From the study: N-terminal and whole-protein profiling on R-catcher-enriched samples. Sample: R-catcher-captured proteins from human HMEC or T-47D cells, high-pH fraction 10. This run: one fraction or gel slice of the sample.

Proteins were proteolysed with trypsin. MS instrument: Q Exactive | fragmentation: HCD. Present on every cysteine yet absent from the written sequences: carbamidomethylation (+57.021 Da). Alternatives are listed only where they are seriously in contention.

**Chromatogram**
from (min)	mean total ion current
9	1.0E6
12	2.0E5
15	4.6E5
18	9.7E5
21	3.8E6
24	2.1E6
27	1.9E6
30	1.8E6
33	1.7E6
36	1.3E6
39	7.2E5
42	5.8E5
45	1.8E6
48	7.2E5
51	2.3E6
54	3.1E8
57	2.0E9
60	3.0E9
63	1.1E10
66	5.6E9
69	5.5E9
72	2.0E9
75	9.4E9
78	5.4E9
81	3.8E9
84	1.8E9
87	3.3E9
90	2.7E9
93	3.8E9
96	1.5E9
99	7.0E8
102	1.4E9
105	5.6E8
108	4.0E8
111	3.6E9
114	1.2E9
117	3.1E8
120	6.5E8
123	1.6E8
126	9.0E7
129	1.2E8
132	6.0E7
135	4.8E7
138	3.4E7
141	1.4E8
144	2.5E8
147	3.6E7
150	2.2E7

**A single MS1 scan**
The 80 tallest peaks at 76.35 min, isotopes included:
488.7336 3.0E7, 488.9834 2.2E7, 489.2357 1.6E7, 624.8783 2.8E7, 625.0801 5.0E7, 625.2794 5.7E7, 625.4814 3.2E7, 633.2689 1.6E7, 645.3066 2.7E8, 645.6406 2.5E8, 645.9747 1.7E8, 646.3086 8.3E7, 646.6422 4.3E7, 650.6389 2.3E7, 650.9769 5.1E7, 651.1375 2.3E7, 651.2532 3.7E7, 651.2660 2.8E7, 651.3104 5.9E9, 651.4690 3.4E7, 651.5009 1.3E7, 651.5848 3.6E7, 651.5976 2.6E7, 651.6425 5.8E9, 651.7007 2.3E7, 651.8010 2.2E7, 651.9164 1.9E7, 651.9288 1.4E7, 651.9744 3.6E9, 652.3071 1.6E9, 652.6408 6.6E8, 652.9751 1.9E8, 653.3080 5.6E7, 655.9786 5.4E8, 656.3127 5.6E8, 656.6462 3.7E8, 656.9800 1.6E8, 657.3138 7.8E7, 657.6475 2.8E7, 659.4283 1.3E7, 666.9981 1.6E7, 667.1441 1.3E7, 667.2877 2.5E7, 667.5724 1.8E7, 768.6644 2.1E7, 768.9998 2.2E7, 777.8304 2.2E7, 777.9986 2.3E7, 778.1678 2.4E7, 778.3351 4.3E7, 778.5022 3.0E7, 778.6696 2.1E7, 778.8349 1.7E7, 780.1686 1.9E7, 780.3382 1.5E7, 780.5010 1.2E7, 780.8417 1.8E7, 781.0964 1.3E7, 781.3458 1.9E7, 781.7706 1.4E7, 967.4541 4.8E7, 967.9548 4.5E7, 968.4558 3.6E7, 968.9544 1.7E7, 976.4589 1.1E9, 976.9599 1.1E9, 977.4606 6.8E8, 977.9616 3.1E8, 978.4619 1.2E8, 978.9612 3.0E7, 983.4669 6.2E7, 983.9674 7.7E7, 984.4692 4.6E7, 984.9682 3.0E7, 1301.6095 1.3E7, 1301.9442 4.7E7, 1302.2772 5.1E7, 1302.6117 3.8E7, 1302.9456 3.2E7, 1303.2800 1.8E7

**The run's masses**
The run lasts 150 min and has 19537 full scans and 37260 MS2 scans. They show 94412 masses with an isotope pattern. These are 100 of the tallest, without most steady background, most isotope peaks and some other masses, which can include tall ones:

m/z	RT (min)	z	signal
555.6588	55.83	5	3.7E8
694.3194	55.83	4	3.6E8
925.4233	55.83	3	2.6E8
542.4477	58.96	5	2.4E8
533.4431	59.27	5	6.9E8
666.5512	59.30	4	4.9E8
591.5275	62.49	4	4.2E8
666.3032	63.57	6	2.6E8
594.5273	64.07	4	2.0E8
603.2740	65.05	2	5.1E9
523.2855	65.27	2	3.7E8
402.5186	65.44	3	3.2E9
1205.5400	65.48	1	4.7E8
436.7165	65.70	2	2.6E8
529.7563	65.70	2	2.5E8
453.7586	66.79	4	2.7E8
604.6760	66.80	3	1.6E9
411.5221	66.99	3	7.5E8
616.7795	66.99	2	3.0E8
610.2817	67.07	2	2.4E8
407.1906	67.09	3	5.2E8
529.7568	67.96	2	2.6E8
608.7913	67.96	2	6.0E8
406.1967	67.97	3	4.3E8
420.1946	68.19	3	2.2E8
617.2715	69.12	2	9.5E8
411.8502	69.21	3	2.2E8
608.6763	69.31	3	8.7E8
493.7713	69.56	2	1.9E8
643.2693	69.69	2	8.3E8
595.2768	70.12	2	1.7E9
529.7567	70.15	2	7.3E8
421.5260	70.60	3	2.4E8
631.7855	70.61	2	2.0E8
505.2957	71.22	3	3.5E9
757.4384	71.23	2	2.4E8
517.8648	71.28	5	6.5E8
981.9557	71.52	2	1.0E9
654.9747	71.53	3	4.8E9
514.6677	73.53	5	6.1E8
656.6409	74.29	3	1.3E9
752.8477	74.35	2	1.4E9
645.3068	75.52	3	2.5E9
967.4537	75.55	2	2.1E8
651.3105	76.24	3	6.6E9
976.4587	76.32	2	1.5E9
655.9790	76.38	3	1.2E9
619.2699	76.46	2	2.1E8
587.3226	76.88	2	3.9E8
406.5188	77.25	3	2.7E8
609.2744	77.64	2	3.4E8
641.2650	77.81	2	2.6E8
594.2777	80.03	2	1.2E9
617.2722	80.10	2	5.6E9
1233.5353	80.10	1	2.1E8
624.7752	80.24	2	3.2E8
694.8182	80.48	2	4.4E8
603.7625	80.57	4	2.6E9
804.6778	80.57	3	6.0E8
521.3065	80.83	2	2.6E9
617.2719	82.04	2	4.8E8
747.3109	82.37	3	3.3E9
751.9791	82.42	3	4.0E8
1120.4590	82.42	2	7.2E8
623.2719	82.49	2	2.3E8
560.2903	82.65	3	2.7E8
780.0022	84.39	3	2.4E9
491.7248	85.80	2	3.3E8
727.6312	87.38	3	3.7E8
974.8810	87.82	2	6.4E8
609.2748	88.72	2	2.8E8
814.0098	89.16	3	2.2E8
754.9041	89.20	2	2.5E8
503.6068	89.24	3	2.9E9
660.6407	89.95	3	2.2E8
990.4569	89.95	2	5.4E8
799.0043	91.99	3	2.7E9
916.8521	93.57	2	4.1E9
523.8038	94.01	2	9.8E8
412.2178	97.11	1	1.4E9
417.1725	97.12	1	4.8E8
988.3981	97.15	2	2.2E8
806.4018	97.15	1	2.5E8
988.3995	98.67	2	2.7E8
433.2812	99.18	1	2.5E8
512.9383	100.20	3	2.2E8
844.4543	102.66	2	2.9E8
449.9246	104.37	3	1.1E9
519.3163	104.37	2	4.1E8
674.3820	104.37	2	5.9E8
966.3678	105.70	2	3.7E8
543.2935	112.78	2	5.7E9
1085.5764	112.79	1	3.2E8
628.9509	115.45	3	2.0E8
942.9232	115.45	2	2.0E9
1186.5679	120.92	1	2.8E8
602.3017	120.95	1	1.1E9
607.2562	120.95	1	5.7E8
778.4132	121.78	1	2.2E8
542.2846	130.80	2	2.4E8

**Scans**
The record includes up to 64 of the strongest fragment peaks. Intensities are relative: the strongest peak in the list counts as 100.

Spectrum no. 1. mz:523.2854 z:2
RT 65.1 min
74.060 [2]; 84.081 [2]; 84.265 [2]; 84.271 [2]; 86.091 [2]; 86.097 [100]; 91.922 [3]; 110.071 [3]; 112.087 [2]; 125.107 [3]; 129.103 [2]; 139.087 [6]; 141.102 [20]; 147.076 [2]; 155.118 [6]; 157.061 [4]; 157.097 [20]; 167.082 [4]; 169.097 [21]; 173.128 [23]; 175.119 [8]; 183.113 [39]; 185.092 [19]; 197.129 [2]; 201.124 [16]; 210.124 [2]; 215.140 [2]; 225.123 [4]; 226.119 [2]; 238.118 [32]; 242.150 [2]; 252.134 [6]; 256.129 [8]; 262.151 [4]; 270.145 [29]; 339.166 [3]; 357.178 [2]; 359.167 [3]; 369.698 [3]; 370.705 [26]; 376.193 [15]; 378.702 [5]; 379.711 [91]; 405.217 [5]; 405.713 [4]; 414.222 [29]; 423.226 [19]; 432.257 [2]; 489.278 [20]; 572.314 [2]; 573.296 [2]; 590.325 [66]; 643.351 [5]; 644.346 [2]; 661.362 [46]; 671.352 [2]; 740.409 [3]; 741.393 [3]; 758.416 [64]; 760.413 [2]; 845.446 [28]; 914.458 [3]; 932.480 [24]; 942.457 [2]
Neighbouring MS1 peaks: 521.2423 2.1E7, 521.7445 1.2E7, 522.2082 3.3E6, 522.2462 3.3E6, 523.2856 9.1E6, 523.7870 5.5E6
Best hit: LSSPATLNSR, almost certain
Fragment matches:
175.119  y1
262.151  y2
376.193  y3
489.278  y4
590.325  y5
661.362  y6
758.416  y7
379.711  y7^2
845.446  y8
423.226  y8^2
932.480  y9
201.124  b2
359.167  y3-NH3
572.314  y5-H2O
573.296  y5-NH3
643.351  y6-H2O
740.409  y7-H2O
741.393  y7-NH3
370.705  y7-H2O^2
414.222  y8-H2O^2
183.113  b2-H2O
270.145  b3-H2O
173.128  a2
141.102  int. PA-CO
157.097  int. SP-CO
167.082  int. SP-H2O
169.097  int. PA
185.092  int. SP
197.129  int. TL-H2O
215.140  int. TL
238.118  int. SPA-H2O
256.129  int. SPA
357.178  int. SPAT
74.060  T immonium
86.097  L/I immonium
112.087  R-NH3 immonium

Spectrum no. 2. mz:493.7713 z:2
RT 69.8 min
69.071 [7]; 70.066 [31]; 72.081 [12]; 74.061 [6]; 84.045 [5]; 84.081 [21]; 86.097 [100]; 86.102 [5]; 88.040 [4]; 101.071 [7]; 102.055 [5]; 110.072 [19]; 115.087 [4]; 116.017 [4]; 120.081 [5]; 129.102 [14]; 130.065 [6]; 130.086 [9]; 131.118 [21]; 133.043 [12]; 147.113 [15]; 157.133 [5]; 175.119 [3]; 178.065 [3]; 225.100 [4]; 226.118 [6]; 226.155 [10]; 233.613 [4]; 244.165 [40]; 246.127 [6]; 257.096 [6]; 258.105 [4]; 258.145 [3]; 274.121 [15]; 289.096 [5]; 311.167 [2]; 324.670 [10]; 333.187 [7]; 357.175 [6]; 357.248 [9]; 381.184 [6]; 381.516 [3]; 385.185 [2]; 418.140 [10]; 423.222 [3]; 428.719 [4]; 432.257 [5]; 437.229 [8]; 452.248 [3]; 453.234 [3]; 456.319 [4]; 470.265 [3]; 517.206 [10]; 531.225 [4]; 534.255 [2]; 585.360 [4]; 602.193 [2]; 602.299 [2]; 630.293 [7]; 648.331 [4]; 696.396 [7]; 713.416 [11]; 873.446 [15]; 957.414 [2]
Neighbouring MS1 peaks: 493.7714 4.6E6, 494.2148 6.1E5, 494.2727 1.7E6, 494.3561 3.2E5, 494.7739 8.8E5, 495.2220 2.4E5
Best hit: ICQEVLPK, almost certain
Fragment matches:
147.113  y1
244.165  y2
357.248  y3
456.319  y4
585.360  y5
713.416  y6
873.446  y7
437.229  y7^2
274.121  b2
531.225  b4
630.293  b5
129.102  y1-H2O
130.086  y1-NH3
226.155  y2-H2O
696.396  y6-NH3
428.719  y7-NH3^2
246.127  a2
602.299  a5
289.096  int. CQ
357.175  int. QEV
418.140  int. CQE
517.206  int. CQEV
70.066  P immonium
72.081  V immonium
84.045  E-H2O immonium
84.081  K-NH3 immonium
86.097  L/I immonium
101.071  Q immonium
102.055  E immonium
133.043  C(cam) immonium

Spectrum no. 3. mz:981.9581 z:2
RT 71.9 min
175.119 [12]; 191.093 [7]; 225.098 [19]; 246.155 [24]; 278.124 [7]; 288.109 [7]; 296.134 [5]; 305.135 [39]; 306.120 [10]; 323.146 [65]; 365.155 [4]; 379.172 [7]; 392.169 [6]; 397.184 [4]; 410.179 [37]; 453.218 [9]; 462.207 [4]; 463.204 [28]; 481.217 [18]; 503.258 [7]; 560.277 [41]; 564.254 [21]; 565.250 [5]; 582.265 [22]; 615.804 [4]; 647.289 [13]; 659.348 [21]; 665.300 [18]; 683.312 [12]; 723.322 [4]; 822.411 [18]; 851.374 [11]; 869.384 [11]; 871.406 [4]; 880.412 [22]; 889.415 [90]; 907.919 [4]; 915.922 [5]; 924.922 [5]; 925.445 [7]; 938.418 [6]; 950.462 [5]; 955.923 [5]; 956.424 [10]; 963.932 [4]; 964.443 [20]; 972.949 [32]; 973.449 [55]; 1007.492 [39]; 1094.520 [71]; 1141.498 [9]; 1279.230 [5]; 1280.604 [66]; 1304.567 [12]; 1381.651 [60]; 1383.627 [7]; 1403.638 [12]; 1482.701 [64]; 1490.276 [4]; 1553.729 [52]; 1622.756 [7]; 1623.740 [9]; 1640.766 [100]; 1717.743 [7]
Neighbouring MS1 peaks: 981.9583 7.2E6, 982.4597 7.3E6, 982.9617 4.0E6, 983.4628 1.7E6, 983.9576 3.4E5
Best hit: NAHSATTWSGQYVGGAEAR, almost certain
Fragment matches:
175.119  y1
246.155  y2
503.258  y5
560.277  y6
659.348  y7
822.411  y8
950.462  y9
1007.492  y10
1094.520  y11
1280.604  y12
1381.651  y13
1482.701  y14
1553.729  y15
1640.766  y16
889.415  y17^2
323.146  b3
410.179  b4
481.217  b5
582.265  b6
683.312  b7
869.384  b8
956.424  b9
1141.498  b11
1304.567  b12
1403.638  b13
1717.743  b17
1622.756  y16-H2O
1623.740  y16-NH3
880.412  y17-H2O^2
915.922  y18-H2O^2
305.135  b3-H2O
306.120  b3-NH3
392.169  b4-H2O
463.204  b5-H2O
564.254  b6-H2O
665.300  b7-H2O
851.374  b8-H2O
938.418  b9-H2O
453.218  a5
972.949  parent-H2O^2
973.449  parent-NH3^2
225.098  int. HS
278.124  int. AHS-H2O
296.134  int. AHS
397.184  int. HSAT

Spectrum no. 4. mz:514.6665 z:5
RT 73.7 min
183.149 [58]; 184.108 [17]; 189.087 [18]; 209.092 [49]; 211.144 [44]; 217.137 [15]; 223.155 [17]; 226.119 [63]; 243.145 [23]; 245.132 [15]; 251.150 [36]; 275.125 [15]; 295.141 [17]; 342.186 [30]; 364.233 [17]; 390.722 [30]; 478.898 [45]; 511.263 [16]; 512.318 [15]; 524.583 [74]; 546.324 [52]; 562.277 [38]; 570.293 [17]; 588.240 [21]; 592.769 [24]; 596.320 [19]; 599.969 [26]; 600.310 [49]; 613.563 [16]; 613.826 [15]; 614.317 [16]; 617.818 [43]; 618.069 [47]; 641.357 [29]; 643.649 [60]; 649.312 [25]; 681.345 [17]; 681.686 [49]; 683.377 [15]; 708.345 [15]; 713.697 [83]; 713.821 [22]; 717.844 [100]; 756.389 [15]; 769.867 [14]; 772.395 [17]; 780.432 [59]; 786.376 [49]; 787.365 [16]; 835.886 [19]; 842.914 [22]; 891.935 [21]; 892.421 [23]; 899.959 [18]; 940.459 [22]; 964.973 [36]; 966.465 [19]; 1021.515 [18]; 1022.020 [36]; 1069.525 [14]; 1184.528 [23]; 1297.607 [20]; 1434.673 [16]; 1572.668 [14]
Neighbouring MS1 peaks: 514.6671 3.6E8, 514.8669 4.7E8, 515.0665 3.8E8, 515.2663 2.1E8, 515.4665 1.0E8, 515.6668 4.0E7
Best hit: TSNKPLMIIHHLDECPHSQALK, almost certain
Fragment matches:
546.324  y5
683.377  y6
780.432  y7
390.722  y7^2
940.459  y8
1184.528  y10
592.769  y10^2
1297.607  y11
649.312  y11^2
1434.673  y12
717.844  y12^2
478.898  y12^3
786.376  y13^2
524.583  y13^3
842.914  y14^2
562.277  y14^3
599.969  y15^3
964.973  y16^2
643.649  y16^3
1021.515  y17^2
681.345  y17^3
713.697  y18^3
756.389  y19^3
189.087  b2
641.357  b6
772.395  b7
511.263  parent-NH3^5
183.149  int. PL-CO
211.144  int. PL
217.137  int. LM-CO
223.155  int. IH-CO
243.145  int. NK
245.132  int. LM
251.150  int. IH
275.125  int. HH
342.186  int. PLM
364.233  int. IIH
1022.020  y17^2+i

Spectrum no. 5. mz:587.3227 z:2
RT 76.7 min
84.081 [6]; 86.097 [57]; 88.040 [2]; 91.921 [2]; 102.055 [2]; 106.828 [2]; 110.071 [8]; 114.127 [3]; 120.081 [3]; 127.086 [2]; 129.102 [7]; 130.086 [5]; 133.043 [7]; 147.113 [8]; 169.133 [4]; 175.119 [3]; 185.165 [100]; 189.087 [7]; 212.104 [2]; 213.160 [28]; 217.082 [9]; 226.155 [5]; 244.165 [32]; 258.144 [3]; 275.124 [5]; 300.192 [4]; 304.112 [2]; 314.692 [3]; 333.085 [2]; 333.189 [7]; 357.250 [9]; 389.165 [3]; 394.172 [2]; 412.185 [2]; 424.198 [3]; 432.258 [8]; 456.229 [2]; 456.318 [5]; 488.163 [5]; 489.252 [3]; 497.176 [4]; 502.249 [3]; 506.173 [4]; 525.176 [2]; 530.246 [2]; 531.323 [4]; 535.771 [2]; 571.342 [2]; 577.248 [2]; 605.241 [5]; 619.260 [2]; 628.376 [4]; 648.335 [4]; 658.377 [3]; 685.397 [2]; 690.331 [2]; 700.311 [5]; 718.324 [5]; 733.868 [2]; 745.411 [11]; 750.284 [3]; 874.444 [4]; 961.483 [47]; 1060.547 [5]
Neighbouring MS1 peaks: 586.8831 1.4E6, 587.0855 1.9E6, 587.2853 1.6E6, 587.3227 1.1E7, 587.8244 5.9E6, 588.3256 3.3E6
Best hit: LVSESSDVLPK, almost certain
Fragment matches:
147.113  y1
244.165  y2
357.250  y3
456.318  y4
571.342  y5
658.377  y6
745.411  y7
874.444  y8
961.483  y9
1060.547  y10
213.160  b2
300.192  b3
718.324  b7
129.102  y1-H2O
130.086  y1-NH3
226.155  y2-H2O
700.311  b7-H2O
185.165  a2
690.331  a7
189.087  int. SE-CO
217.082  int. SE
304.112  int. SES
389.165  int. SSDV
84.081  K-NH3 immonium
86.097  L/I immonium
88.040  D immonium
102.055  E immonium

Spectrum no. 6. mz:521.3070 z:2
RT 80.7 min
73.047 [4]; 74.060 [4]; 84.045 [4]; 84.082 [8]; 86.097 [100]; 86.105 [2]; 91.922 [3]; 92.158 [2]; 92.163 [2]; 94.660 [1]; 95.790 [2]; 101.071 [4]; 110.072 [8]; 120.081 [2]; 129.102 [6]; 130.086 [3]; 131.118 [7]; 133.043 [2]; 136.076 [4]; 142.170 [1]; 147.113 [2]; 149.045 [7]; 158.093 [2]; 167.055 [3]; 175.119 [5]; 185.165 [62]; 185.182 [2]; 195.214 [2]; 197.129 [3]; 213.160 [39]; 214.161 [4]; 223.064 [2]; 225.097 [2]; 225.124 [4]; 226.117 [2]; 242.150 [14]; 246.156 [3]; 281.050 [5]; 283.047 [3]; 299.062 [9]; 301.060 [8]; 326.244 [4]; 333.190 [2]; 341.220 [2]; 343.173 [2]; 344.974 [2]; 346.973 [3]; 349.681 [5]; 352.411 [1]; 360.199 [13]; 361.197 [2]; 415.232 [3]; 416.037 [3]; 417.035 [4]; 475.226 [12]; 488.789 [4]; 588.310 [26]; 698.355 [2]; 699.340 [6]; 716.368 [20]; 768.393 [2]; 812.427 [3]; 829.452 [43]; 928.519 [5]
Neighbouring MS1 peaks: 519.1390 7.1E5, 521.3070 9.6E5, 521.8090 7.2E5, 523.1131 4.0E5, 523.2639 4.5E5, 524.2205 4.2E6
Best hit: IVLQIDNAR, almost certain
Fragment matches:
175.119  y1
246.156  y2
360.199  y3
475.226  y4
588.310  y5
716.368  y6
829.452  y7
415.232  y7^2
928.519  y8
213.160  b2
326.244  b3
158.093  y1-NH3
343.173  y3-NH3
698.355  y6-H2O
699.340  y6-NH3
349.681  y6-H2O^2
812.427  y7-NH3
185.165  a2
242.150  int. LQ
341.220  int. VLQ
84.045  Q-NH3 immonium
86.097  L/I immonium
101.071  Q immonium
214.161  b2+i

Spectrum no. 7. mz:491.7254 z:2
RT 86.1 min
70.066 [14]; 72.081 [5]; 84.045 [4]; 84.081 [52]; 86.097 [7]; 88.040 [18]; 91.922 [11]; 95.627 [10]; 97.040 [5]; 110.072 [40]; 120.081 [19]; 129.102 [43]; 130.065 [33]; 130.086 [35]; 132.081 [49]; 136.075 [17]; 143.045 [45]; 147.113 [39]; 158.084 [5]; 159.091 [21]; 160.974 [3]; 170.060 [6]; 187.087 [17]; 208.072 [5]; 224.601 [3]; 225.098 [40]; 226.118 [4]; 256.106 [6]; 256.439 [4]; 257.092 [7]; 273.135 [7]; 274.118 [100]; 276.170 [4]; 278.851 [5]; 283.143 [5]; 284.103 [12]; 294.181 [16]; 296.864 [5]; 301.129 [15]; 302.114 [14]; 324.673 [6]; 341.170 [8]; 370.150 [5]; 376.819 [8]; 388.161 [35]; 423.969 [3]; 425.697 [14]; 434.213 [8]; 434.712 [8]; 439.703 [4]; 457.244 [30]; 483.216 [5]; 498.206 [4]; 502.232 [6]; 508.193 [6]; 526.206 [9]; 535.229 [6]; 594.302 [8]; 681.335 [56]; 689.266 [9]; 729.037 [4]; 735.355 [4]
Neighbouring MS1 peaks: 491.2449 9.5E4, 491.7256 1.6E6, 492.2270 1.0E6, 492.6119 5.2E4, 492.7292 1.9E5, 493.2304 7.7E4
Best hit: DWSHYFK, almost certain
Fragment matches:
147.113  y1
294.181  y2
457.244  y3
594.302  y4
681.335  y5
341.170  y5^2
434.213  y6^2
302.114  b2
526.206  b4
689.266  b5
129.102  y1-H2O
130.086  y1-NH3
276.170  y2-H2O
425.697  y6-NH3^2
284.103  b2-H2O
508.193  b4-H2O
88.040  a1
274.118  a2
498.206  a4
483.216  parent-NH3^2
225.098  int. SH
273.135  int. HY-CO
301.129  int. HY
370.150  int. SHY-H2O
388.161  int. SHY
535.229  int. SHYF
84.081  K-NH3 immonium
110.072  H immonium
120.081  F immonium
136.075  Y immonium
159.091  W immonium
434.712  y6^2+i

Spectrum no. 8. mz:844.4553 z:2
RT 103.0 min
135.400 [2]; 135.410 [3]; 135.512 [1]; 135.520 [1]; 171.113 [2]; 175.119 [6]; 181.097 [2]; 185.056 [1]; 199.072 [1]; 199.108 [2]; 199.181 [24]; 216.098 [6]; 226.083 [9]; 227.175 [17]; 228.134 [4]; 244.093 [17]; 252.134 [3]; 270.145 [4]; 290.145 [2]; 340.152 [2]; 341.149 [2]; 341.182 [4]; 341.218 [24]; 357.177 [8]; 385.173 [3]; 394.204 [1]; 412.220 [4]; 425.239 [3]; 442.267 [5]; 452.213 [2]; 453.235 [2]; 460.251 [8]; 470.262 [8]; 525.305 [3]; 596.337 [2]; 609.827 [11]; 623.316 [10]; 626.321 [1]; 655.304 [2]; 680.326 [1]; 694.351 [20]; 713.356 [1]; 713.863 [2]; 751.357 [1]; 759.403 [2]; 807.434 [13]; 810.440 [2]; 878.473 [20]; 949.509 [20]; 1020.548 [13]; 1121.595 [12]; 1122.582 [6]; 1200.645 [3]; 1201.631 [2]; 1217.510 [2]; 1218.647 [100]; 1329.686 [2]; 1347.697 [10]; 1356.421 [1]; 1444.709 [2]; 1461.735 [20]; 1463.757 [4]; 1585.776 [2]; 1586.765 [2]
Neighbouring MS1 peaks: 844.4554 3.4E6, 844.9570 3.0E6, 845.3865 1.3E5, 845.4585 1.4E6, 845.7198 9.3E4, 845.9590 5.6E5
Best hit: IINEPTAAAIAYGLDR, almost certain
Fragment matches:
175.119  y1
290.145  y2
460.251  y4
623.316  y5
694.351  y6
807.434  y7
878.473  y8
949.509  y9
1020.548  y10
1121.595  y11
1218.647  y12
609.827  y12^2
1347.697  y13
1461.735  y14
227.175  b2
341.218  b3
470.262  b4
810.440  b8
1200.645  y12-H2O
1201.631  y12-NH3
1329.686  y13-H2O
1444.709  y14-NH3
453.235  b4-NH3
199.181  a2
442.267  a4
171.113  int. GL
181.097  int. PT-H2O
199.108  int. PT
216.098  int. NE-CO
226.083  int. NE-H2O
228.134  int. IN
244.093  int. NE
252.134  int. PTA-H2O
270.145  int. PTA
341.182  int. PTAA
357.177  int. INE
412.220  int. PTAAA
525.305  int. PTAAAI

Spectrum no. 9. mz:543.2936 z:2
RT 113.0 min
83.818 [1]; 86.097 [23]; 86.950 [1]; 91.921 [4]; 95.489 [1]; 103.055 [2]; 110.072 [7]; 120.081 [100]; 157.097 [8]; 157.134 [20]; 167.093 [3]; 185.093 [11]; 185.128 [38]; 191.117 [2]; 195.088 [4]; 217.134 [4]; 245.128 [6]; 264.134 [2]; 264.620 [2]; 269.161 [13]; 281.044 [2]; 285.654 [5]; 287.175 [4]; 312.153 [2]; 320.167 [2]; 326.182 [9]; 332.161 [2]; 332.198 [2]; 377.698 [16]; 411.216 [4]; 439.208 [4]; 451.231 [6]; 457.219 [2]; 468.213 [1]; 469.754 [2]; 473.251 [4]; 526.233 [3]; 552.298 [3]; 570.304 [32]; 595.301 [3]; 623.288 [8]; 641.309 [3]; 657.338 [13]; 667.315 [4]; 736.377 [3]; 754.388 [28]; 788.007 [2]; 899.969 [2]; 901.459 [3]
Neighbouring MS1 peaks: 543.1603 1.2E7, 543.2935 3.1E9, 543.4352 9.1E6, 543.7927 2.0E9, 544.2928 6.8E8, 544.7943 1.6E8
Best hit: LAFPSPFGHL, almost certain
Fragment matches:
269.161  y2
326.182  y3
473.251  y4
570.304  y5
285.654  y5^2
657.338  y6
754.388  y7
377.698  y7^2
901.459  y8
451.231  y8^2
185.128  b2
332.198  b3
320.167  y6-H2O^2
736.377  y7-H2O
157.134  a2
157.097  int. PS-CO
167.093  int. GH-CO
185.093  int. PS
195.088  int. GH
217.134  int. FP-CO
245.128  int. FP
332.161  int. FPS
439.208  int. PFGH
86.097  L/I immonium
110.072  H immonium
120.081  F immonium

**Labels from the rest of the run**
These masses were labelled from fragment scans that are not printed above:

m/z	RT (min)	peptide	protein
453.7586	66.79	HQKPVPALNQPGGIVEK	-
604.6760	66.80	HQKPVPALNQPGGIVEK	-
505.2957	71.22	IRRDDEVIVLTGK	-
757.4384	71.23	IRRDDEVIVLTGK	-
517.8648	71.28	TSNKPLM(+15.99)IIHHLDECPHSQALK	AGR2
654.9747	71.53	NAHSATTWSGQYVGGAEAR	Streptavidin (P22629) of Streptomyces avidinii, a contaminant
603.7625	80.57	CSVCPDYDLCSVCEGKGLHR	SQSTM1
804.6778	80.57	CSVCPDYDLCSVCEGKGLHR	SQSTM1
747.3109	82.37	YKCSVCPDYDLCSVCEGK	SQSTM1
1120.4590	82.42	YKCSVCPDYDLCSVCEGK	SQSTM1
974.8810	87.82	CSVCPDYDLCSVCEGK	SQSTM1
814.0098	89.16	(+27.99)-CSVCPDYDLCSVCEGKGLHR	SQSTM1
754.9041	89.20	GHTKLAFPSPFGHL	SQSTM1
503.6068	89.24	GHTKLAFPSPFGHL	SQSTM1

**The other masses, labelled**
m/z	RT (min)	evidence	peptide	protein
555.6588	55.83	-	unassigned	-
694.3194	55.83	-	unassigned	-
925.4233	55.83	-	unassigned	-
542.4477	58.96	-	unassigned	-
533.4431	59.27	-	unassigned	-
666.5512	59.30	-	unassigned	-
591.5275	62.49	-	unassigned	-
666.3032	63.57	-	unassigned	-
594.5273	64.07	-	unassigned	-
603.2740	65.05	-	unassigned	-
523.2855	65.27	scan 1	LSSPATLNSR	Trypsin (P00761) of Sus scrofa, a contaminant
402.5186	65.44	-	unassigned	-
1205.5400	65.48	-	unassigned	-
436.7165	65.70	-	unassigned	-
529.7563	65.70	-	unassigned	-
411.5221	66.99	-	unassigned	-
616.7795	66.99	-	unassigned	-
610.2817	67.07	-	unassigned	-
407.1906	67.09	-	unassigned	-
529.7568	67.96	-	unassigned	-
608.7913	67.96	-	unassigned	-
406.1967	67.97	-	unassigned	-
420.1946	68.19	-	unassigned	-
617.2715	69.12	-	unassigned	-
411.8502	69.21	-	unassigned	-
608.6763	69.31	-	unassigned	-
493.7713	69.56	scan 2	ICQEVLPK	NIPSNAP2
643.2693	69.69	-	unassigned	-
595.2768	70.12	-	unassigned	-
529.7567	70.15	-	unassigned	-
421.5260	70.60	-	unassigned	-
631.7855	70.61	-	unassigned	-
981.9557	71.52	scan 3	NAHSATTWSGQYVGGAEAR	Streptavidin (P22629) of Streptomyces avidinii, a contaminant
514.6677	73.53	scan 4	TSNKPLMIIHHLDECPHSQALK	AGR2
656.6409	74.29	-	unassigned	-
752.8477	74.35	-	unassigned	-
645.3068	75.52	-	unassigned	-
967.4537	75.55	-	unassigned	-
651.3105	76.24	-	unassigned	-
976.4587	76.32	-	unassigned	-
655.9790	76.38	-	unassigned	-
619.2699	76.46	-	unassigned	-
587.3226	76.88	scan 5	LVSESSDVLPK	KRT8 (or a close relative)
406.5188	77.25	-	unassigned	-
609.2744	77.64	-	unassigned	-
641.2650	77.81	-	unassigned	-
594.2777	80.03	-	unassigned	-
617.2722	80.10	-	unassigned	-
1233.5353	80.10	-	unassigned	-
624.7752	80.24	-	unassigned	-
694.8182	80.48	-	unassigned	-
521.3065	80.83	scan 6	IVLQIDNAR	KRT19 (or a close relative)
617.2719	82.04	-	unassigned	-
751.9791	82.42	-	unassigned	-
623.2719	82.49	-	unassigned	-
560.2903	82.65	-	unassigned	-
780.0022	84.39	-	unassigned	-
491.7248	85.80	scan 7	DWSHYFK	KRT18 (or a close relative)
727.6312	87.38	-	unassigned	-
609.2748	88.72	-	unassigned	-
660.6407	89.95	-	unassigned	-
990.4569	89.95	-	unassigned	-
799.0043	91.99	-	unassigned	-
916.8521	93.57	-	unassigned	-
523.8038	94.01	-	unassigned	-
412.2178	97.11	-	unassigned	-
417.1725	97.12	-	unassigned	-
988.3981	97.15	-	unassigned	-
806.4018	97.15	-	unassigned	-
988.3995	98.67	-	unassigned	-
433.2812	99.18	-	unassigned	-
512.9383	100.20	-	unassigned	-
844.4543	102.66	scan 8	IINEPTAAAIAYGLDR	HSPA1A (or a close relative)
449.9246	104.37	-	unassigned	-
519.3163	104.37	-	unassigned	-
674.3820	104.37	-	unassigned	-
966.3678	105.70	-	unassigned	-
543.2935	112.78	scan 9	LAFPSPFGHL	SQSTM1
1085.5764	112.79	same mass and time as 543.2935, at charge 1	LAFPSPFGHL	SQSTM1
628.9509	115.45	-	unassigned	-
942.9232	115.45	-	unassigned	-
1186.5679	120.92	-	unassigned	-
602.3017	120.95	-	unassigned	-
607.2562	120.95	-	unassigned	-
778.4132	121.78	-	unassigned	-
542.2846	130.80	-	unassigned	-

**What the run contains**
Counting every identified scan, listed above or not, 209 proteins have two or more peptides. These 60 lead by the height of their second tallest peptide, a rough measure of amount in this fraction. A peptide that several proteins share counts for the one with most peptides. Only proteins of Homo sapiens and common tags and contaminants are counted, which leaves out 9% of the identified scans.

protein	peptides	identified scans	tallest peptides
Sequestosome-1 (SQSTM1, Q13501)	21	164	5.7E9 3.3E9 2.9E9
Keratin, type II cytoskeletal 8 (KRT8, P05787)	29	64	3.9E8 1.9E8 1.5E8
Streptavidin (P22629, Streptomyces avidinii), a common contaminant	8	50	4.8E9 1.7E8 6.8E7
Protein NipSnap homolog 2 (NIPSNAP2, O75323)	3	5	1.9E8 1.4E8 2.6E6
Anterior gradient protein 2 homolog (AGR2, O95994)	12	45	6.5E8 1.1E8 5.6E7
Protein SET (SET, Q01105)	3	6	1.6E8 6.8E7 2.4E6
Tubulin beta-4B chain (TUBB4B, P68371) (or a close relative)	11	27	1.6E8 6.6E7 4.9E7
Heat shock 70 kDa protein 1A (HSPA1A, P0DMV8)	7	26	2.9E8 6.6E7 9.6E6
Stress-70 protein, mitochondrial (HSPA9, P38646)	6	18	8.7E7 5.5E7 1.0E7
Keratin, type I cytoskeletal 19 (KRT19, P08727)	21	38	2.6E9 5.1E7 2.3E7
Heat shock cognate 71 kDa protein (HSPA8, P11142)	11	21	5.2E7 3.9E7 1.7E7
Heat shock protein HSP 90-alpha (HSP90AA1, P07900)	8	12	4.6E7 3.7E7 1.9E7
Endoplasmic reticulum chaperone BiP (HSPA5, P11021)	7	13	1.1E8 3.2E7 1.6E7
Keratin, type I cytoskeletal 9 (KRT9, P35527), a common contaminant	4	7	3.6E7 2.7E7 1.3E7
Protein NipSnap homolog 3A (NIPSNAP3A, Q9UFN0)	4	13	1.4E8 2.2E7 1.6E6
Pyruvate kinase PKM (PKM, P14618)	7	12	4.1E7 2.1E7 1.5E7
Thioredoxin domain-containing protein 5 (TXNDC5, Q8NBS9)	2	2	2.8E7 2.0E7
Methylcrotonoyl-CoA carboxylase beta chain, mitochondrial (MCCC2, Q9HCC0)	6	10	3.4E7 1.5E7 1.2E7
Keratin, type I cytoskeletal 10 (KRT10, P13645), a common contaminant	6	10	5.8E7 1.5E7 1.1E7
Keratin, type II cytoskeletal 7 (KRT7, P08729)	4	4	5.2E7 1.5E7 2.3E6
Keratin, type I cytoskeletal 18 (KRT18, P05783)	15	27	3.3E8 1.2E7 6.6E6
Glutamate dehydrogenase 1, mitochondrial (GLUD1, P00367)	7	11	2.3E7 1.2E7 3.9E6
Acetyl-CoA carboxylase 1 (ACACA, Q13085)	13	19	1.4E7 1.1E7 9.9E6
Small ribosomal subunit protein uS2 (RPSA, P08865)	3	3	1.2E7 9.0E6 2.8E5
Serpin H1 (SERPINH1, P50454)	5	5	1.8E7 7.7E6 5.4E6
Catenin delta-1 (CTNND1, O60716)	4	4	7.7E6 7.6E6 9.2E5
Trypsin (P00761, Sus scrofa), a common contaminant	5	8	3.7E8 6.7E6 6.5E6
Large ribosomal subunit protein uL18m (MRPL18, Q9H0U6)	2	2	7.4E6 6.7E6
Desmoplakin (DSP, P15924)	7	7	8.6E6 6.4E6 3.6E6
Pyruvate carboxylase, mitochondrial (PC, P11498)	7	12	1.6E7 6.3E6 5.4E6
Plectin (PLEC, Q15149)	7	9	3.1E7 5.8E6 2.9E6
Heterogeneous nuclear ribonucleoprotein U (HNRNPU, Q00839)	5	7	6.3E6 5.6E6 4.7E6
2-oxoadipate dehydrogenase complex component E1 (DHTKD1, Q96HY7)	2	4	8.6E6 5.6E6
Lon protease homolog, mitochondrial (LONP1, P36776)	4	4	6.6E6 5.1E6 3.5E6
Prelamin-A/C (LMNA, P02545)	3	3	6.9E6 5.0E6 5.8E5
Galectin-3-binding protein (LGALS3BP, Q08380)	2	3	6.0E6 4.9E6
Annexin A2 (ANXA2, P07355)	3	3	6.4E6 4.8E6 1.1E6
Short/branched chain specific acyl-CoA dehydrogenase, mitochondrial (ACADSB, P45954)	3	7	5.2E7 4.2E6 4.1E6
Propionyl-CoA carboxylase beta chain, mitochondrial (PCCB, P05166)	6	9	4.2E6 4.1E6 1.0E6
Actin, cytoplasmic 2 (ACTG1, P63261) (or a close relative)	3	6	5.4E6 4.1E6 1.6E5
Cyclin-dependent kinase 16 (CDK16, Q00536)	4	4	5.1E6 4.1E6 4.7E5
Large ribosomal subunit protein bL21m (MRPL21, Q7Z2W9)	3	3	7.4E6 4.1E6 3.8E6
Transferrin receptor protein 1 (TFRC, P02786)	7	7	9.3E6 3.8E6 1.5E6
T-complex protein 1 subunit zeta (CCT6A, P40227)	2	2	7.7E6 3.6E6
Alpha-aminoadipic semialdehyde dehydrogenase (ALDH7A1, P49419)	3	3	4.9E6 3.5E6 1.4E6
Methylosome protein WDR77 (WDR77, Q9BQA1)	2	2	5.6E6 3.1E6
Filamin-B (FLNB, O75369)	4	4	4.2E6 3.0E6 1.5E6
Proteasome subunit alpha type-6 (PSMA6, P60900)	3	4	7.4E6 3.0E6 2.0E6
Structural maintenance of chromosomes protein 2 (SMC2, O95347)	5	6	4.5E6 2.8E6 1.4E6
Heterogeneous nuclear ribonucleoprotein U-like protein 1 (HNRNPUL1, Q9BUJ2)	3	5	4.9E6 2.7E6 8.7E5
Zinc finger CCCH-type antiviral protein 1 (ZC3HAV1, Q7Z2W4)	3	3	2.9E6 2.6E6 1.7E6
Far upstream element-binding protein 3 (FUBP3, Q96I24)	4	6	3.6E6 2.4E6 1.8E6
Large ribosomal subunit protein uL29m (MRPL47, Q9HD33)	2	3	2.7E6 2.4E6
ATP-dependent (S)-NAD(P)H-hydrate dehydratase (NAXD, Q8IW45)	2	2	1.9E7 2.4E6
182 kDa tankyrase-1-binding protein (TNKS1BP1, Q9C0C2)	3	3	3.3E6 2.3E6 6.4E5
DNA damage-binding protein 1 (DDB1, Q16531)	2	3	3.5E6 2.3E6
GTP-binding protein 10 (GTPBP10, A4D1E9)	2	2	3.4E6 2.2E6
Tubulin alpha-1A chain (TUBA1A, Q71U36) (or a close relative)	8	12	4.8E6 2.1E6 1.2E6
Tubulin beta-6 chain (TUBB6, Q9BUF5)	3	3	3.7E6 2.1E6 5.7E5
Large ribosomal subunit protein eL27 (RPL27, P61353)	3	3	3.5E6 2.1E6 1.1E6